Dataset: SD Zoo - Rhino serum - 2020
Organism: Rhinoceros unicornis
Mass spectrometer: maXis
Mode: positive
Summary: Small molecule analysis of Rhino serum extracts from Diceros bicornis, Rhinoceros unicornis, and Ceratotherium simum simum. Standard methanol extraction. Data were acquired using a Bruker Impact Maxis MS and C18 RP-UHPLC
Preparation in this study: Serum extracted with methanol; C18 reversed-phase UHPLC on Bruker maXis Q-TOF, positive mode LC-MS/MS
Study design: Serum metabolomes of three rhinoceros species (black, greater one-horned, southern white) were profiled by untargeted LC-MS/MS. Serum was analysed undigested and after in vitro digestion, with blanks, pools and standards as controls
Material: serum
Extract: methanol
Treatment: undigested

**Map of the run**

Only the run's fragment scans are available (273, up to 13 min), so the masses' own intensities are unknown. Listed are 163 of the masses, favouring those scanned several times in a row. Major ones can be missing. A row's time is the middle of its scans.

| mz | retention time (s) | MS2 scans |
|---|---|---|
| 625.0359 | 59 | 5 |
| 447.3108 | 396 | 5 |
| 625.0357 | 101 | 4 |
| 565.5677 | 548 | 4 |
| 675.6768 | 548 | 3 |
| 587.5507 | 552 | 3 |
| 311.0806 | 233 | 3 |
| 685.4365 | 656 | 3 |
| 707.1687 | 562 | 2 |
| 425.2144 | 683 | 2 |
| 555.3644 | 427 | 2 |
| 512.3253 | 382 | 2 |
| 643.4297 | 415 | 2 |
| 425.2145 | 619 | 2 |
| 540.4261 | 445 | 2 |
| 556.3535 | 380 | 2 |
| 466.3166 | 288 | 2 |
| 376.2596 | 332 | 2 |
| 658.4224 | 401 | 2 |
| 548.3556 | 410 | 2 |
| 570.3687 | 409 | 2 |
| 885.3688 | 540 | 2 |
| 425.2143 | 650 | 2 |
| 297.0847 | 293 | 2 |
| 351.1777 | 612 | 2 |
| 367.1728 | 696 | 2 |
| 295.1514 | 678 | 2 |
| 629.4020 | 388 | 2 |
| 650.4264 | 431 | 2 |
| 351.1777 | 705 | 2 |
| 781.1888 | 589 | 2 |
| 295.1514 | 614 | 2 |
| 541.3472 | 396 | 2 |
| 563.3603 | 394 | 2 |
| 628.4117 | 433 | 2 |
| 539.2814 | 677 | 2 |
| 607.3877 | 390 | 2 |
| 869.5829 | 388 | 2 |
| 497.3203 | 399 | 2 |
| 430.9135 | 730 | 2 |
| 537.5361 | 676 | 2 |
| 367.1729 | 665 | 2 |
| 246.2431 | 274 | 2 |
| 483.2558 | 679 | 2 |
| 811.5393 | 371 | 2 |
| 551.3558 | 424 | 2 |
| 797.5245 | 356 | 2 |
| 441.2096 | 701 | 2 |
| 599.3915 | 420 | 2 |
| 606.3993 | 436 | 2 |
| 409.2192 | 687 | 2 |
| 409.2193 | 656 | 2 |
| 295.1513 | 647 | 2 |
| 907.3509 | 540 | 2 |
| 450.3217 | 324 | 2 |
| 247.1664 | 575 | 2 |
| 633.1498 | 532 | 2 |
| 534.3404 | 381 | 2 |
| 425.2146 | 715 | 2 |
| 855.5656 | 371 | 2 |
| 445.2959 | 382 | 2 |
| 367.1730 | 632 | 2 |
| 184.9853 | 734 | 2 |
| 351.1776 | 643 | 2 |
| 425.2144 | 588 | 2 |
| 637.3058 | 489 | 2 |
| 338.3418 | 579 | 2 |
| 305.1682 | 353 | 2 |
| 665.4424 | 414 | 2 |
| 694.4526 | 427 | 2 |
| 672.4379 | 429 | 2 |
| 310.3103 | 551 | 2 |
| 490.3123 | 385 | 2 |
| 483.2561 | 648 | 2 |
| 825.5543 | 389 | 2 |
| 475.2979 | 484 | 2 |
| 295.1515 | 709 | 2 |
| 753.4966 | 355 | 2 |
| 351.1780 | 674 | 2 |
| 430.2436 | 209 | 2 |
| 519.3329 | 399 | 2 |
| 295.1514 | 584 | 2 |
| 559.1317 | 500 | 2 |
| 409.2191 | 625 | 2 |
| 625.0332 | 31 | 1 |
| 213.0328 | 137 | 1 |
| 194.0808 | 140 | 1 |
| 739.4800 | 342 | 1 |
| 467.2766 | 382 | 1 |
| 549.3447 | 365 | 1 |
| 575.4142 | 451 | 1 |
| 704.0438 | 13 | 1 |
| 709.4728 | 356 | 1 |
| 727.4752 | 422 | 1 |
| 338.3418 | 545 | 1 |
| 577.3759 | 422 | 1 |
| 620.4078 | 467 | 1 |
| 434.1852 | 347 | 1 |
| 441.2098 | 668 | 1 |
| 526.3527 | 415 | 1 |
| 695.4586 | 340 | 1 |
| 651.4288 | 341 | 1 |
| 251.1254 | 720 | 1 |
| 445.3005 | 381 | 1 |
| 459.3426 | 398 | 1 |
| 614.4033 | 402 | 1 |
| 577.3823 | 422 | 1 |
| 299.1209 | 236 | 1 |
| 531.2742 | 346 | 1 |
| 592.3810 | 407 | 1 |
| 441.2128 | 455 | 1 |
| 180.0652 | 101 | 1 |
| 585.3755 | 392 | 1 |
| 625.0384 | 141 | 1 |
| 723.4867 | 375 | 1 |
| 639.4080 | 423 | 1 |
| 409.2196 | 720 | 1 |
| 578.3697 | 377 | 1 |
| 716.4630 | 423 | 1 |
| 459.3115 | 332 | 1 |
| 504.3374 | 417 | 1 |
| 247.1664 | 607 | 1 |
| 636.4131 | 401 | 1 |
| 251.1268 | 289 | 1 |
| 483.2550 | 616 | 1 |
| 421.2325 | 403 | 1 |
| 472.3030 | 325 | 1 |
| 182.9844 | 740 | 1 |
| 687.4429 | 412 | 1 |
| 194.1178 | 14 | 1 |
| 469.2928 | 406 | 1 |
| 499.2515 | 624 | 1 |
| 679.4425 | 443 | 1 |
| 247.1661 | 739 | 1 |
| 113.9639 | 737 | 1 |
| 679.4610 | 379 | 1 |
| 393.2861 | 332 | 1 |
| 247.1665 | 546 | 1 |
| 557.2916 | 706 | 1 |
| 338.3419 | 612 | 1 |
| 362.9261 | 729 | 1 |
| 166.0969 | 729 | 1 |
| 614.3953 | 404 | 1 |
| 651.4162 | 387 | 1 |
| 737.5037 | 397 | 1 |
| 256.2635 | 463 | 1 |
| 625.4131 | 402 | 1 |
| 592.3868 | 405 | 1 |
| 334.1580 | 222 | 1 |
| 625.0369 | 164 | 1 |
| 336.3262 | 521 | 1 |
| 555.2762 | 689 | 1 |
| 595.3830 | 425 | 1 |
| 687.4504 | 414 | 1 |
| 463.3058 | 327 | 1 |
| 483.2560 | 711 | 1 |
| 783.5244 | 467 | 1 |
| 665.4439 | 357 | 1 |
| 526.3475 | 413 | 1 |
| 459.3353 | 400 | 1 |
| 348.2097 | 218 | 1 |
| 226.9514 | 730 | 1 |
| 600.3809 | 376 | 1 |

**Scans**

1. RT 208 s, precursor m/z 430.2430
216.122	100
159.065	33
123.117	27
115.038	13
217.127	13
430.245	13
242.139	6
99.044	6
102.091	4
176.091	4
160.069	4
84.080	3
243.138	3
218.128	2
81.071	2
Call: [M+H]+ of C21H35NO8, probably COC(=O)CCC(=O)OCCN1C(C)(C)CC(OC(=O)CCC(=O)OC)CC1(C)C. Confidence 0.78. Class: Carboxylic acids and derivatives.
Candidates for C21H35NO8 [M+H]+, with the chance of each:
- 78% COC(=O)CCC(=O)OCCN1C(C)(C)CC(OC(=O)CCC(=O)OC)CC1(C)C
- 22% not listed
Peak assignments:
- 99.044 C5H7O2+
- 102.091 C5H12NO+
- 115.038 C5H7O3+ (piece *C(=O)CCC(=O)OC)
- 123.117 C9H15+
- 159.065 C7H11O4+ (piece *CCOC(=O)CCC(=O)OC)
- 176.091 C7H14NO4+
- 216.122 C10H18NO4+
- 242.139 C12H20NO4+
- 430.245 C21H36NO8+ (precursor)

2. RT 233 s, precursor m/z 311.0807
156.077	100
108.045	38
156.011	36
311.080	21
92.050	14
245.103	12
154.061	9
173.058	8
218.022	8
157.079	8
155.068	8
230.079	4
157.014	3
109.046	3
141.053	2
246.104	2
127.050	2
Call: [M+H]+ of C12H14N4O4S, probably Sulfadimethoxine, COc1cc(NS(=O)(=O)c2ccc(N)cc2)nc(OC)n1. Confidence 0.79. Class: Benzene and substituted derivatives.
Candidates for C12H14N4O4S [M+H]+, with the chance of each:
- 79% Sulfadimethoxine, COc1cc(NS(=O)(=O)c2ccc(N)cc2)nc(OC)n1
- 9% sulphamoprine, COc1cc(OC)nc(NS(=O)(=O)c2ccc(N)cc2)n1
- 5% Sulfadoxine, COc1ncnc(NS(=O)(=O)c2ccc(N)cc2)c1OC
- 7% not listed
Peak assignments:
- 92.050 C6H6N+ (piece *c1ccc(N)cc1)
- 108.045 C6H6NO+
- 154.061 C6H8N3O2+ (piece *Nc1cc(OC)nc(OC)n1)
- 156.011 C6H6NO2S+ (piece *S(=O)(=O)c1ccc(N)cc1)
- 156.077 C6H10N3O2+ (piece *Nc1cc(OC)nc(OC)n1)
- 218.022 C6H8N3O4S+ (piece *S(=O)(=O)Nc1cc(OC)nc(OC)n1)
- 245.103 C12H13N4O2+ (loss of H2O2S)
- 311.080 C12H15N4O4S+ (precursor)

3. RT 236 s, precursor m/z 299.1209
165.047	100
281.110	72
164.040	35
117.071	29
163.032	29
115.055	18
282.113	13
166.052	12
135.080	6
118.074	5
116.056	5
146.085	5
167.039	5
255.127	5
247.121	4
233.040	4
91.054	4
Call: [M+H]+ of C17H18N2OS; best candidate, uncertain: Cc1ccc2nc(SCC(C)(O)c3ccccc3)[nH]c2c1. Confidence 0.64. Class: Benzimidazoles.
Candidates for C17H18N2OS [M+H]+, with the chance of each:
- 64% Cc1ccc2nc(SCC(C)(O)c3ccccc3)[nH]c2c1
- 36% not listed
Peak assignments:
- 115.055 C9H7+
- 117.071 C9H9+
- 135.080 C9H11O+
- 163.032 C8H7N2S+
- 164.040 C8H8N2S+•
- 165.047 C8H9N2S+
- 281.110 C17H17N2S+ (loss of H2O)

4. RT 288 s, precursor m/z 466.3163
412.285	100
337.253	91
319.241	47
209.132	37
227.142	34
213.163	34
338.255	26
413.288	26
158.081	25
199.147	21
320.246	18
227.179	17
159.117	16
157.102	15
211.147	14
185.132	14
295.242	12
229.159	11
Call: Putatively glycocholic acid (C26H43NO6, [M+H]+): C1(O)CCC2(C)C(C1)CC(O)C1C2CC(O)C2(C)C(C(C)CCC(=O)NCC(=O)O)CCC12 Regioisomers cannot be ruled out by MS2. Belongs to Lipids and lipid-like molecules / Steroids and steroid derivatives.
Peak assignments:
- 157.102 C12H13+
- 158.081 C7H12NO3+ (piece *C(C)CCC(=O)NCC(=O)O)
- 159.117 C12H15+
- 185.132 C14H17+
- 199.147 C15H19+
- 209.132 C16H17+
- 211.147 C16H19+
- 213.163 C16H21+
- 227.142 C16H19O+
- 227.179 C17H23+
- 229.159 C16H21O+
- 319.241 C24H31+
- 337.253 C24H33O+
- 412.285 C26H38NO3+ (loss of 3 H2O)

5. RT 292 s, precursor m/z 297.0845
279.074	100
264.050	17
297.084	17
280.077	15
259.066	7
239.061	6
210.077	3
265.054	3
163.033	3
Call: Level 2: Flunixin | C14H11F3N2O2 | [M+H]+ | Cc1c(Nc2ncccc2C(=O)O)cccc1C(F)(F)F. Compound class: Benzenoids > Benzene and substituted derivatives.
Peak assignments:
- 259.066 C14H9F2N2O+
- 264.050 C13H7F3N2O+•
- 279.074 C14H10F3N2O+ (loss of H2O)
- 297.084 C14H12F3N2O2+ (precursor)

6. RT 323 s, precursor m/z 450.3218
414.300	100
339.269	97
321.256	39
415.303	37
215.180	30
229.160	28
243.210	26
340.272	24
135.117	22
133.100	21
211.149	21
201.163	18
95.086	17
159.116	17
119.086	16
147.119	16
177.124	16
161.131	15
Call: C26H43NO5, seen as [M+H]+. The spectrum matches glycodeoxycholic acid, CC(CCC(=O)NCC(=O)O)C1CCC2C3CCC4CC(O)CCC4(C)C3CC(O)C12C (MSI level 2). Regioisomers cannot be ruled out by MS2. Belongs to Steroids and steroid derivatives.
Peak assignments:
- 119.086 C9H11+
- 135.117 C10H15+
- 159.116 C12H15+
- 211.149 C16H19+
- 215.180 C16H23+
- 229.160 C16H21O+
- 243.210 C18H27+
- 339.269 C24H35O+
- 414.300 C26H40NO3+ (loss of 2 H2O)

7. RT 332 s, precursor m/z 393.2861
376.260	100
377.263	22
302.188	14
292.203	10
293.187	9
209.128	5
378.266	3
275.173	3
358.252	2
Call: [M+NH4]+ of C21H33N3O3; best candidate, uncertain: CC(C)(C)C(=O)Nc1cc(NC(=O)C(C)(C)C)cc(NC(=O)C(C)(C)C)c1. Confidence 0.67. Class: Benzene and substituted derivatives.
Candidates for C21H33N3O3 [M+NH4]+, with the chance of each:
- 67% CC(C)(C)C(=O)Nc1cc(NC(=O)C(C)(C)C)cc(NC(=O)C(C)(C)C)c1
- 5% N-[3,5-bis(2-methylbutanoylamino)phenyl]-2-methylbutanamide, CCC(C)C(=O)Nc1cc(NC(=O)C(C)CC)cc(NC(=O)C(C)CC)c1
- 28% not listed
Peak assignments:
- 209.128 C11H17N2O2+
- 292.203 C16H26N3O2+
- 293.187 C16H25N2O3+
- 302.188 C19H26O3+•
- 376.260 C21H34N3O3+ (loss of NH3)

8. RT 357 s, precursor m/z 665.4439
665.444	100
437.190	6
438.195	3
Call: Tentatively Paliperidone palmitate, CCCCCCCCCCCCCCCC(=O)OC1CCCn2c1nc(C)c(CCN1CCC(c3noc4cc(F)ccc34)CC1)c2=O or a related isomer (C39H57FN4O4, [M+H]+). This scan alone may not settle the call. Confidence 0.54.
Peak assignments:
- 437.190 C25H26FN2O4+
- 665.444 C39H58FN4O4+ (precursor)

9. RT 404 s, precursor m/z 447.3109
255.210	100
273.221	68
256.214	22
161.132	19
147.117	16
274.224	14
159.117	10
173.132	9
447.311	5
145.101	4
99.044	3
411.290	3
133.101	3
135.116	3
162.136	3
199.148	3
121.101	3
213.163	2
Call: C27H43O5+; most likely C27H42O5 as [M+H]+. No structure assigned. Confidence 0.98. Class: Steroids and steroid derivatives.
Peak assignments:
- 145.101 C11H13+
- 147.117 C11H15+
- 159.117 C12H15+
- 161.132 C12H17+
- 173.132 C13H17+
- 255.210 C19H27+
- 273.221 C19H29O+
- 447.311 C27H43O5+ (precursor)

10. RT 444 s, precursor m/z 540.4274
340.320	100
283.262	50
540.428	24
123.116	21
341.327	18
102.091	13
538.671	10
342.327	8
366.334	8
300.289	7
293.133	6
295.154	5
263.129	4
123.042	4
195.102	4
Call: C31H58NO6+; most likely C31H57NO6 as [M+H]+. No structure assigned. Confidence 0.80. Class: Fatty Acyls.
Candidates for C31H57NO6 [M+H]+, with the chance of each:
- 23% CCCCCCCCCCCCCCCC(=O)OCCN1C(C)(C)CC(OC(=O)CCC(=O)O)CC1(C)C (in silico)
- 77% not listed
Peak assignments:
- 102.091 C5H12NO+
- 123.116 C9H15+
- 263.129 C15H19O4+
- 283.262 C18H35O2+
- 295.154 C16H23O5+
- 300.289 C18H38NO2+
- 340.320 C21H42NO2+
- 540.428 C31H58NO6+ (precursor)

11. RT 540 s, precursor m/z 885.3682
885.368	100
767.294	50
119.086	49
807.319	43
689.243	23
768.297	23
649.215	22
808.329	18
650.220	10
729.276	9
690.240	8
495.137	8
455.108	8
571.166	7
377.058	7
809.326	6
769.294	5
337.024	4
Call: [M+H]+ of C53H58O8P2; best candidate, uncertain: CC(C)(c1ccccc1)c1ccc(OP2(=O)OCC3(CO2)COP(=O)(Oc2ccc(C(C)(C)c4ccccc4)cc2C(C)(C)c2ccccc2)OC3)c(C(C)(C)c2ccccc2)c1. Confidence 0.55.
Candidates for C53H58O8P2 [M+H]+, with the chance of each:
- 55% CC(C)(c1ccccc1)c1ccc(OP2(=O)OCC3(CO2)COP(=O)(Oc2ccc(C(C)(C)c4ccccc4)cc2C(C)(C)c2ccccc2)OC3)c(C(C)(C)c2ccccc2)c1
- 45% not listed
Peak assignments:
- 119.086 C9H11+
- 337.024 C11H15O8P2+
- 729.276 C41H47O8P2+
- 807.319 C47H53O8P2+ (loss of C6H6)
- 808.329 C47H54O8P2+•
- 885.368 C53H59O8P2+ (precursor)

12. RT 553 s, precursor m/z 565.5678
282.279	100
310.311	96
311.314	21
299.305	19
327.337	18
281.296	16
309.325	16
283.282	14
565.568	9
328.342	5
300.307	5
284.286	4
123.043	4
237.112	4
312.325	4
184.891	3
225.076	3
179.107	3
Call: Likely N-[2-(hexadecanoylamino)ethyl]octadecanamide, CCCCCCCCCCCCCCCCCC(=O)NCCNC(=O)CCCCCCCCCCCCCCC or a close isomer (C36H72N2O2, [M+H]+). Confidence 0.72.
Peak assignments:
- 281.296 C18H37N2+
- 282.279 C18H36NO+
- 299.305 C18H39N2O+
- 309.325 C20H41N2+
- 310.311 C20H40NO+
- 327.337 C20H43N2O+
- 565.568 C36H73N2O2+ (precursor)

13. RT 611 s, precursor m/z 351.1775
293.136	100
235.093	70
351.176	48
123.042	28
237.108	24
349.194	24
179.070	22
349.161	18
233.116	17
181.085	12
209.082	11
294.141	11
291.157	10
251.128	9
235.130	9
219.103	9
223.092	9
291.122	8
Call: C17H28NaO6+; most likely C17H28O6 as [M+Na]+. No structure assigned. Confidence 0.84.
Peak assignments:
- 179.070 C10H11O3+
- 181.085 C8H14NaO3+
- 209.082 C11H13O4+
- 233.116 C12H18NaO3+
- 235.093 C11H16NaO4+
- 235.130 C12H20NaO3+
- 251.128 C14H19O4+
- 291.122 C14H20NaO5+ (loss of C3H8O)
- 291.157 C15H24NaO4+ (loss of C2H4O2)
- 293.136 C14H22NaO5+ (loss of C3H6O)
- 351.176 C17H28NaO6+ (precursor)

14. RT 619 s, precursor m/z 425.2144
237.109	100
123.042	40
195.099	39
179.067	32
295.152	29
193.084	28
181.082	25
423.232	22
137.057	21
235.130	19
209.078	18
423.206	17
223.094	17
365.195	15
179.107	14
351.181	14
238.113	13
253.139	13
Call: C20H34NaO8+; most likely C20H34O8 as [M+Na]+. No structure assigned. Confidence 0.90.
Peak assignments:
- 137.057 C6H10NaO2+
- 179.067 C8H12NaO3+
- 179.107 C11H15O2+
- 193.084 C9H14NaO3+
- 195.099 C9H16NaO3+
- 209.078 C9H14NaO4+
- 223.094 C10H16NaO4+
- 235.130 C12H20NaO3+
- 237.109 C11H18NaO4+
- 295.152 C14H24NaO5+
- 351.181 C19H27O6+
- 365.195 C18H30NaO6+ (loss of C2H4O2)

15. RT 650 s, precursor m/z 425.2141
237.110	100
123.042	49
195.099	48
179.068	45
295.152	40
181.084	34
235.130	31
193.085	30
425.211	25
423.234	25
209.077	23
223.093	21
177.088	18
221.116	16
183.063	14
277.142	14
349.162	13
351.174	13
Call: C20H34NaO8+; most likely C20H34O8 as [M+Na]+. No structure assigned. Confidence 0.91.
Peak assignments:
- 177.088 C9H14NaO2+
- 179.068 C8H12NaO3+
- 181.084 C8H14NaO3+
- 183.063 C7H12NaO4+
- 193.085 C9H14NaO3+
- 195.099 C9H16NaO3+
- 221.116 C11H18NaO3+
- 223.093 C10H16NaO4+
- 235.130 C12H20NaO3+
- 237.110 C11H18NaO4+
- 277.142 C14H22NaO4+
- 295.152 C14H24NaO5+
- 349.162 C17H26NaO6+ (loss of C3H8O2)
- 425.211 C20H34NaO8+ (precursor)

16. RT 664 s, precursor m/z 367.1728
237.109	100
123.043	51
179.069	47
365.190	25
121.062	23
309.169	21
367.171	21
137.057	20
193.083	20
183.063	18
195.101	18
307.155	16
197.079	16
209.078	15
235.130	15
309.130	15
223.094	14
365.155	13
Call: C17H28NaO7+; most likely C17H28O7 as [M+Na]+. No structure assigned. This scan alone may not settle the call. Confidence 0.79.
Peak assignments:
- 121.062 C6H10NaO+
- 137.057 C6H10NaO2+
- 179.069 C8H12NaO3+
- 183.063 C7H12NaO4+
- 193.083 C9H14NaO3+
- 197.079 C8H14NaO4+
- 209.078 C9H14NaO4+
- 223.094 C10H16NaO4+
- 235.130 C12H20NaO3+
- 237.109 C11H18NaO4+
- 307.155 C17H23O5+
- 309.130 C14H22NaO6+ (loss of C3H6O)
- 367.171 C17H28NaO7+ (precursor)

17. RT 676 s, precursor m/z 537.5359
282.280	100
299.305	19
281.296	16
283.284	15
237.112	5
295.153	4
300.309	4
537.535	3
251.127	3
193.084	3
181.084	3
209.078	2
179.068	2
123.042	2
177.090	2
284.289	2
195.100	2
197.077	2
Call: C34H69N2O2+; most likely C34H68N2O2 as [M+H]+. No structure assigned. This scan alone may not settle the call. Confidence 0.93.
Candidates for C34H68N2O2 [M+H]+, with the chance of each:
- 44% N-[2-(hexadecanoylamino)ethyl]hexadecanamide, CCCCCCCCCCCCCCCC(=O)NCCNC(=O)CCCCCCCCCCCCCCC
- 56% not listed
Peak assignments:
- 281.296 C18H37N2+
- 282.280 C18H36NO+
- 299.305 C18H39N2O+
- 537.535 C34H69N2O2+ (precursor)

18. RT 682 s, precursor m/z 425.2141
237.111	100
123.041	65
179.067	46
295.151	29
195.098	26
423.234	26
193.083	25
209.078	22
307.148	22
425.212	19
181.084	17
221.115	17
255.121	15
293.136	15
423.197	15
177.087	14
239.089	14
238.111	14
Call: C20H34NaO8+; most likely C20H34O8 as [M+Na]+. No structure assigned. Confidence 0.90.
Peak assignments:
- 181.084 C8H14NaO3+
- 193.083 C9H14NaO3+
- 195.098 C9H16NaO3+
- 209.078 C9H14NaO4+
- 221.115 C11H18NaO3+
- 237.111 C11H18NaO4+
- 239.089 C10H16NaO5+
- 255.121 C11H20NaO5+
- 293.136 C14H22NaO5+
- 295.151 C14H24NaO5+
- 425.212 C20H34NaO8+ (precursor)

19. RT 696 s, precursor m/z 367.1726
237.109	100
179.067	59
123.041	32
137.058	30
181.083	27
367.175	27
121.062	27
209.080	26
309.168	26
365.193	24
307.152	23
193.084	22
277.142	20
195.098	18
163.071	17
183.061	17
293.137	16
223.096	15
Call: C17H28NaO7+; most likely C17H28O7 as [M+Na]+. No structure assigned. This scan alone may not settle the call. Confidence 0.79.
Peak assignments:
- 121.062 C6H10NaO+
- 137.058 C6H10NaO2+
- 179.067 C8H12NaO3+
- 181.083 C8H14NaO3+
- 193.084 C9H14NaO3+
- 237.109 C11H18NaO4+
- 277.142 C14H22NaO4+ (loss of C3H6O3)
- 293.137 C14H22NaO5+ (loss of C3H6O2)
- 307.152 C15H24NaO5+ (loss of C2H4O2)
- 309.168 C15H26NaO5+ (loss of C2H2O2)
- 367.175 C17H28NaO7+ (precursor)

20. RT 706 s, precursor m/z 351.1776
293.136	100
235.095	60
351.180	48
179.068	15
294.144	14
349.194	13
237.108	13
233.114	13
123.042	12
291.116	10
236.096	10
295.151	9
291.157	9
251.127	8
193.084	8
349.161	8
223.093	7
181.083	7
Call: C17H28NaO6+; most likely C17H28O6 as [M+Na]+. No structure assigned. Confidence 0.84.
Peak assignments:
- 179.068 C8H12NaO3+
- 181.083 C8H14NaO3+
- 193.084 C9H14NaO3+
- 223.093 C10H16NaO4+
- 233.114 C12H18NaO3+
- 235.095 C11H16NaO4+
- 291.157 C15H24NaO4+ (loss of C2H4O2)
- 293.136 C14H22NaO5+ (loss of C3H6O)
- 295.151 C14H24NaO5+ (loss of C3H4O)
- 351.180 C17H28NaO6+ (precursor)

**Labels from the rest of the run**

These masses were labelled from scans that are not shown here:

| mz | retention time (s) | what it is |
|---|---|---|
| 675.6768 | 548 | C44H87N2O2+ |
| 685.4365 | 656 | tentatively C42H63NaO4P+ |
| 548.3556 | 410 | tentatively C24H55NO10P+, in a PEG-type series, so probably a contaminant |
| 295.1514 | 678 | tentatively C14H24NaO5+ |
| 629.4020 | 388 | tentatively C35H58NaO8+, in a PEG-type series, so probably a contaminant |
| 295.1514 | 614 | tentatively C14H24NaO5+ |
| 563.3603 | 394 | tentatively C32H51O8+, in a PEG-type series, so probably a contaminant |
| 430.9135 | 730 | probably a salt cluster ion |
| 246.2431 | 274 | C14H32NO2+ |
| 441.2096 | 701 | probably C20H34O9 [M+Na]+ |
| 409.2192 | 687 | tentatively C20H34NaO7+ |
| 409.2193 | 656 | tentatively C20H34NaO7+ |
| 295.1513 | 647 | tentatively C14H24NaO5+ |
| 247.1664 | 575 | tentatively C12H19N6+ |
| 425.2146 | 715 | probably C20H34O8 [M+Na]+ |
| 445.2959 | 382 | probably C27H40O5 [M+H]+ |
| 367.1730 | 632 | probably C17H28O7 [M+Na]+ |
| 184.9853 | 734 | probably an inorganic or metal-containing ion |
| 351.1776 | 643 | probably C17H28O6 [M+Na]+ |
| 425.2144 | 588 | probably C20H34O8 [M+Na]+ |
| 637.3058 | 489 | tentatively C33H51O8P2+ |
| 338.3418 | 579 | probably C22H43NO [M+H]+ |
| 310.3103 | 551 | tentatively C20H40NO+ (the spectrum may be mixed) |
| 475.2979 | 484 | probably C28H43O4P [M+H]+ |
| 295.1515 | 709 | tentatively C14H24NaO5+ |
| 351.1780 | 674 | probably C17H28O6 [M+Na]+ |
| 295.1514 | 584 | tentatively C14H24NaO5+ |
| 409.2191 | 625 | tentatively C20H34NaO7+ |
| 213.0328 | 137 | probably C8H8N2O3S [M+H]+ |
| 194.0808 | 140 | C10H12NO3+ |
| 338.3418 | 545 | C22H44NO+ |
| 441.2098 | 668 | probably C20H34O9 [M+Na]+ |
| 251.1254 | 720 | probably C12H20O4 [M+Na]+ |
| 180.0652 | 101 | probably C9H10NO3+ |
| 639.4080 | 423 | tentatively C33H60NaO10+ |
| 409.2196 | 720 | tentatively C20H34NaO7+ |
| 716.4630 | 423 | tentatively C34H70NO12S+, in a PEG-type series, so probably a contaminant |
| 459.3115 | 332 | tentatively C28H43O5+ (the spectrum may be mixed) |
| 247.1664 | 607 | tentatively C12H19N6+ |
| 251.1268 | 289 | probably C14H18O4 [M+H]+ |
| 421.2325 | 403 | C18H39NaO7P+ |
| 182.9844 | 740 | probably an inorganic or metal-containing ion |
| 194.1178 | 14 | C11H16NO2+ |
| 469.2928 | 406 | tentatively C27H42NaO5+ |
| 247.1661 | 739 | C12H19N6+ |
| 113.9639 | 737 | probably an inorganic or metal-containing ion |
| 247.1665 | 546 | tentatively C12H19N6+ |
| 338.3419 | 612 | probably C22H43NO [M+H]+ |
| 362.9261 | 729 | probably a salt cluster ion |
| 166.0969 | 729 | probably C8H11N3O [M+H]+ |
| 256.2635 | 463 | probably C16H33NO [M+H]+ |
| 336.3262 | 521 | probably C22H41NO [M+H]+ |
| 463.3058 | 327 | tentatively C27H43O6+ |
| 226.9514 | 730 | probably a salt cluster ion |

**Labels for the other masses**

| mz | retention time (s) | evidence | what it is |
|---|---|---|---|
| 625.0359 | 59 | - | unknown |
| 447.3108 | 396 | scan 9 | probably C27H42O5 [M+H]+ |
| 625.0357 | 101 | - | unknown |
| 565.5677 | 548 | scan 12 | likely N-[2-(hexadecanoylamino)ethyl]octadecanamide or an isomer, C36H72N2O2 [M+H]+, usually a lab contaminant |
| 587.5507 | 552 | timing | probably [M+Na]+ of the molecule that gives 565.5677 (likely N-[2-(hexadecanoylamino)ethyl]octadecanamide or an isomer), usually a lab contaminant |
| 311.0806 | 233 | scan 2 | likely Sulfadimethoxine, C12H14N4O4S [M+H]+, often an added standard |
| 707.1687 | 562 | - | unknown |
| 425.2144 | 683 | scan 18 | probably C20H34O8 [M+Na]+ |
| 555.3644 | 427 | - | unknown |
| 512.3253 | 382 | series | likely a PEG-type polymer or detergent, in a series with steps of C2H4O |
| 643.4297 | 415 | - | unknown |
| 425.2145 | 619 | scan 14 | probably C20H34O8 [M+Na]+ |
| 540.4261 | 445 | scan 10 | probably C31H57NO6 [M+H]+ |
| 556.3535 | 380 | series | likely a PEG-type polymer or detergent, in a series with steps of C2H4O |
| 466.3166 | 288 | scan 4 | putatively glycocholic acid, C26H43NO6 [M+H]+ |
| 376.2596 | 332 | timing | probably [M+H]+ of the molecule that gives 393.2861 (C21H33N3O3), usually a lab contaminant |
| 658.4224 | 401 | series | likely a PEG-type polymer or detergent, in a series with steps of C2H4O |
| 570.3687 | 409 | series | likely a PEG-type polymer or detergent, in a series with steps of C2H4O |
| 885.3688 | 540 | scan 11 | tentatively CC(C)(c1ccccc1)c1ccc(OP2(=O)OCC3(CO2)COP(=O)(Oc2ccc(C(C)(C)c4ccccc4)cc2C(C)(C)c2ccccc2)OC3)c(C(C)(C)c2ccccc2)c1, C53H58O8P2 [M+H]+, usually a lab contaminant |
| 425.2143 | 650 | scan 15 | probably C20H34O8 [M+Na]+ |
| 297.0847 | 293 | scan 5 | putatively Flunixin, C14H11F3N2O2 [M+H]+ |
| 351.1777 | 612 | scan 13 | probably C17H28O6 [M+Na]+ |
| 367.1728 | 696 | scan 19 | probably C17H28O7 [M+Na]+ |
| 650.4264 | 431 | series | likely a PEG-type polymer or detergent, in a series with steps of C2H4O |
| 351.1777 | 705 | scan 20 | probably C17H28O6 [M+Na]+ |
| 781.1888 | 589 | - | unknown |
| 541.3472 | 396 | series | likely a PEG-type polymer or detergent, in a series with steps of C2H4O |
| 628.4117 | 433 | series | likely a PEG-type polymer or detergent, in a series with steps of C2H4O |
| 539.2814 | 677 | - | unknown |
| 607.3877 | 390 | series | likely a PEG-type polymer or detergent, in a series with steps of C2H4O |
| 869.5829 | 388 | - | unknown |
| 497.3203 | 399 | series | likely a PEG-type polymer or detergent, in a series with steps of C2H4O |
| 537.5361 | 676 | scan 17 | probably C34H68N2O2 [M+H]+ |
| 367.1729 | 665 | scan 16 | probably C17H28O7 [M+Na]+ |
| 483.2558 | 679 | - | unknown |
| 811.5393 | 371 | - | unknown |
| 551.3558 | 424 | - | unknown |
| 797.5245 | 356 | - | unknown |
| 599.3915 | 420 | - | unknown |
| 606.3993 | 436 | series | likely a PEG-type polymer or detergent, in a series with steps of C2H4O |
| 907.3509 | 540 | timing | probably [M+Na]+ of the molecule that gives 885.3688 (C53H58O8P2), usually a lab contaminant |
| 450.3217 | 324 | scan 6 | putatively glycodeoxycholic acid, C26H43NO5 [M+H]+ |
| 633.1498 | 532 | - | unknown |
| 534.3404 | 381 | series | likely a PEG-type polymer or detergent, in a series with steps of C2H4O |
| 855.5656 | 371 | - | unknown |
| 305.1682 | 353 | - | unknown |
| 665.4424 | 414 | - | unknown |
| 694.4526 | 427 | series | likely a PEG-type polymer or detergent, in a series with steps of C2H4O |
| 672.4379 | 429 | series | likely a PEG-type polymer or detergent, in a series with steps of C2H4O |
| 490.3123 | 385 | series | likely a PEG-type polymer or detergent, in a series with steps of C2H4O |
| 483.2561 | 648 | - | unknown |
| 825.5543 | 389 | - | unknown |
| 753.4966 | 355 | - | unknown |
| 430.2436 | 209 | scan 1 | likely COC(=O)CCC(=O)OCCN1C(C)(C)CC(OC(=O)CCC(=O)OC)CC1(C)C, C21H35NO8 [M+H]+, usually a lab contaminant |
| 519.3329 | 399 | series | likely a PEG-type polymer or detergent, in a series with steps of C2H4O |
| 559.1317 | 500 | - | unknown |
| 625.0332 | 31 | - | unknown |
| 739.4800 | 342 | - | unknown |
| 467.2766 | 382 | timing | probably [M+Na]+ of the molecule that gives 445.2959 (C27H40O5) |
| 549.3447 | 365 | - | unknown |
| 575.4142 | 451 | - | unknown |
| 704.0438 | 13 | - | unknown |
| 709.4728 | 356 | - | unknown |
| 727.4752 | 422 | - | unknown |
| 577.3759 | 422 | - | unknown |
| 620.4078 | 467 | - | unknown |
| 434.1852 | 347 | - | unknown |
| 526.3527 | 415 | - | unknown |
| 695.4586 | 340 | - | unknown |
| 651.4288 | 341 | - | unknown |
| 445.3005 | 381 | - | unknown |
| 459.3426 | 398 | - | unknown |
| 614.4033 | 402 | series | likely a PEG-type polymer or detergent, in a series with steps of C2H4O |
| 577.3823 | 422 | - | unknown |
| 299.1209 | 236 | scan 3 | tentatively Cc1ccc2nc(SCC(C)(O)c3ccccc3)[nH]c2c1, C17H18N2OS [M+H]+ |
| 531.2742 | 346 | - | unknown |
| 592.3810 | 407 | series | likely a PEG-type polymer or detergent, in a series with steps of C2H4O |
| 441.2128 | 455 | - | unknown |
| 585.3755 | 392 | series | likely a PEG-type polymer or detergent, in a series with steps of C2H4O |
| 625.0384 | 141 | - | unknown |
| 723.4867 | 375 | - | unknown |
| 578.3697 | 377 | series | likely a PEG-type polymer or detergent, in a series with steps of C2H4O |
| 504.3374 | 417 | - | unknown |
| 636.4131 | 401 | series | likely a PEG-type polymer or detergent, in a series with steps of C2H4O |
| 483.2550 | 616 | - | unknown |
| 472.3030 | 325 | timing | probably [M+Na]+ of the molecule that gives 450.3217 (putatively glycodeoxycholic acid) |
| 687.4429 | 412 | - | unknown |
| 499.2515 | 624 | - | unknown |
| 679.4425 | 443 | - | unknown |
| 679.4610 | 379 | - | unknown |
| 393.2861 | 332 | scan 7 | tentatively CC(C)(C)C(=O)Nc1cc(NC(=O)C(C)(C)C)cc(NC(=O)C(C)(C)C)c1, C21H33N3O3 [M+NH4]+, usually a lab contaminant |
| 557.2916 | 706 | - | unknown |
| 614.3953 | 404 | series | likely a PEG-type polymer or detergent, in a series with steps of C2H4O |
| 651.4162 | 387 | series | likely a PEG-type polymer or detergent, in a series with steps of C2H4O |
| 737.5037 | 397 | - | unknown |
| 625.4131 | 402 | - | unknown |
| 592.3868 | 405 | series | likely a PEG-type polymer or detergent, in a series with steps of C2H4O |
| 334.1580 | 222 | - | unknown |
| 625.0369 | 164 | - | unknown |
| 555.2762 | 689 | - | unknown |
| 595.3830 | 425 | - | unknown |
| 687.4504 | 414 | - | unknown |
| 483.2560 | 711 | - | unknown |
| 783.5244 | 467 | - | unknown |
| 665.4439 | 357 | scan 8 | tentatively Paliperidone palmitate or an isomer, C39H57FN4O4 [M+H]+ |
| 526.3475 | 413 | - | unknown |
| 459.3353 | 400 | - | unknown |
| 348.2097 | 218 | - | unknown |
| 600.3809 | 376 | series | likely a PEG-type polymer or detergent, in a series with steps of C2H4O |

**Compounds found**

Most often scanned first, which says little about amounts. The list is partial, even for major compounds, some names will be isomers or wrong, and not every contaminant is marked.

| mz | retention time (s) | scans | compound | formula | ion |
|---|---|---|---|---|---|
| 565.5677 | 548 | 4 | likely N-[2-(hexadecanoylamino)ethyl]octadecanamide or an isomer, usually a lab contaminant | C36H72N2O2 | [M+H]+ |
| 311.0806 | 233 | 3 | likely Sulfadimethoxine, often an added standard | C12H14N4O4S | [M+H]+ |
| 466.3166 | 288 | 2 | putatively glycocholic acid | C26H43NO6 | [M+H]+ |
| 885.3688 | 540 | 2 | tentatively CC(C)(c1ccccc1)c1ccc(OP2(=O)OCC3(CO2)COP(=O)(Oc2ccc(C(C)(C)c4ccccc4)cc2C(C)(C)c2ccccc2)OC3)c(C(C)(C)c2ccccc2)c1, usually a lab contaminant | C53H58O8P2 | [M+H]+ |
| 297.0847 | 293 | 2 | putatively Flunixin | C14H11F3N2O2 | [M+H]+ |
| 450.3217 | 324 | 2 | putatively glycodeoxycholic acid | C26H43NO5 | [M+H]+ |
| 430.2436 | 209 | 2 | likely COC(=O)CCC(=O)OCCN1C(C)(C)CC(OC(=O)CCC(=O)OC)CC1(C)C, usually a lab contaminant | C21H35NO8 | [M+H]+ |
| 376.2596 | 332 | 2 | tentatively CC(C)(C)C(=O)Nc1cc(NC(=O)C(C)(C)C)cc(NC(=O)C(C)(C)C)c1, usually a lab contaminant | C21H33N3O3 | probably [M+H]+ |
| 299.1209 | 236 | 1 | tentatively Cc1ccc2nc(SCC(C)(O)c3ccccc3)[nH]c2c1 | C17H18N2OS | [M+H]+ |
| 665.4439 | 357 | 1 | tentatively Paliperidone palmitate or an isomer | C39H57FN4O4 | [M+H]+ |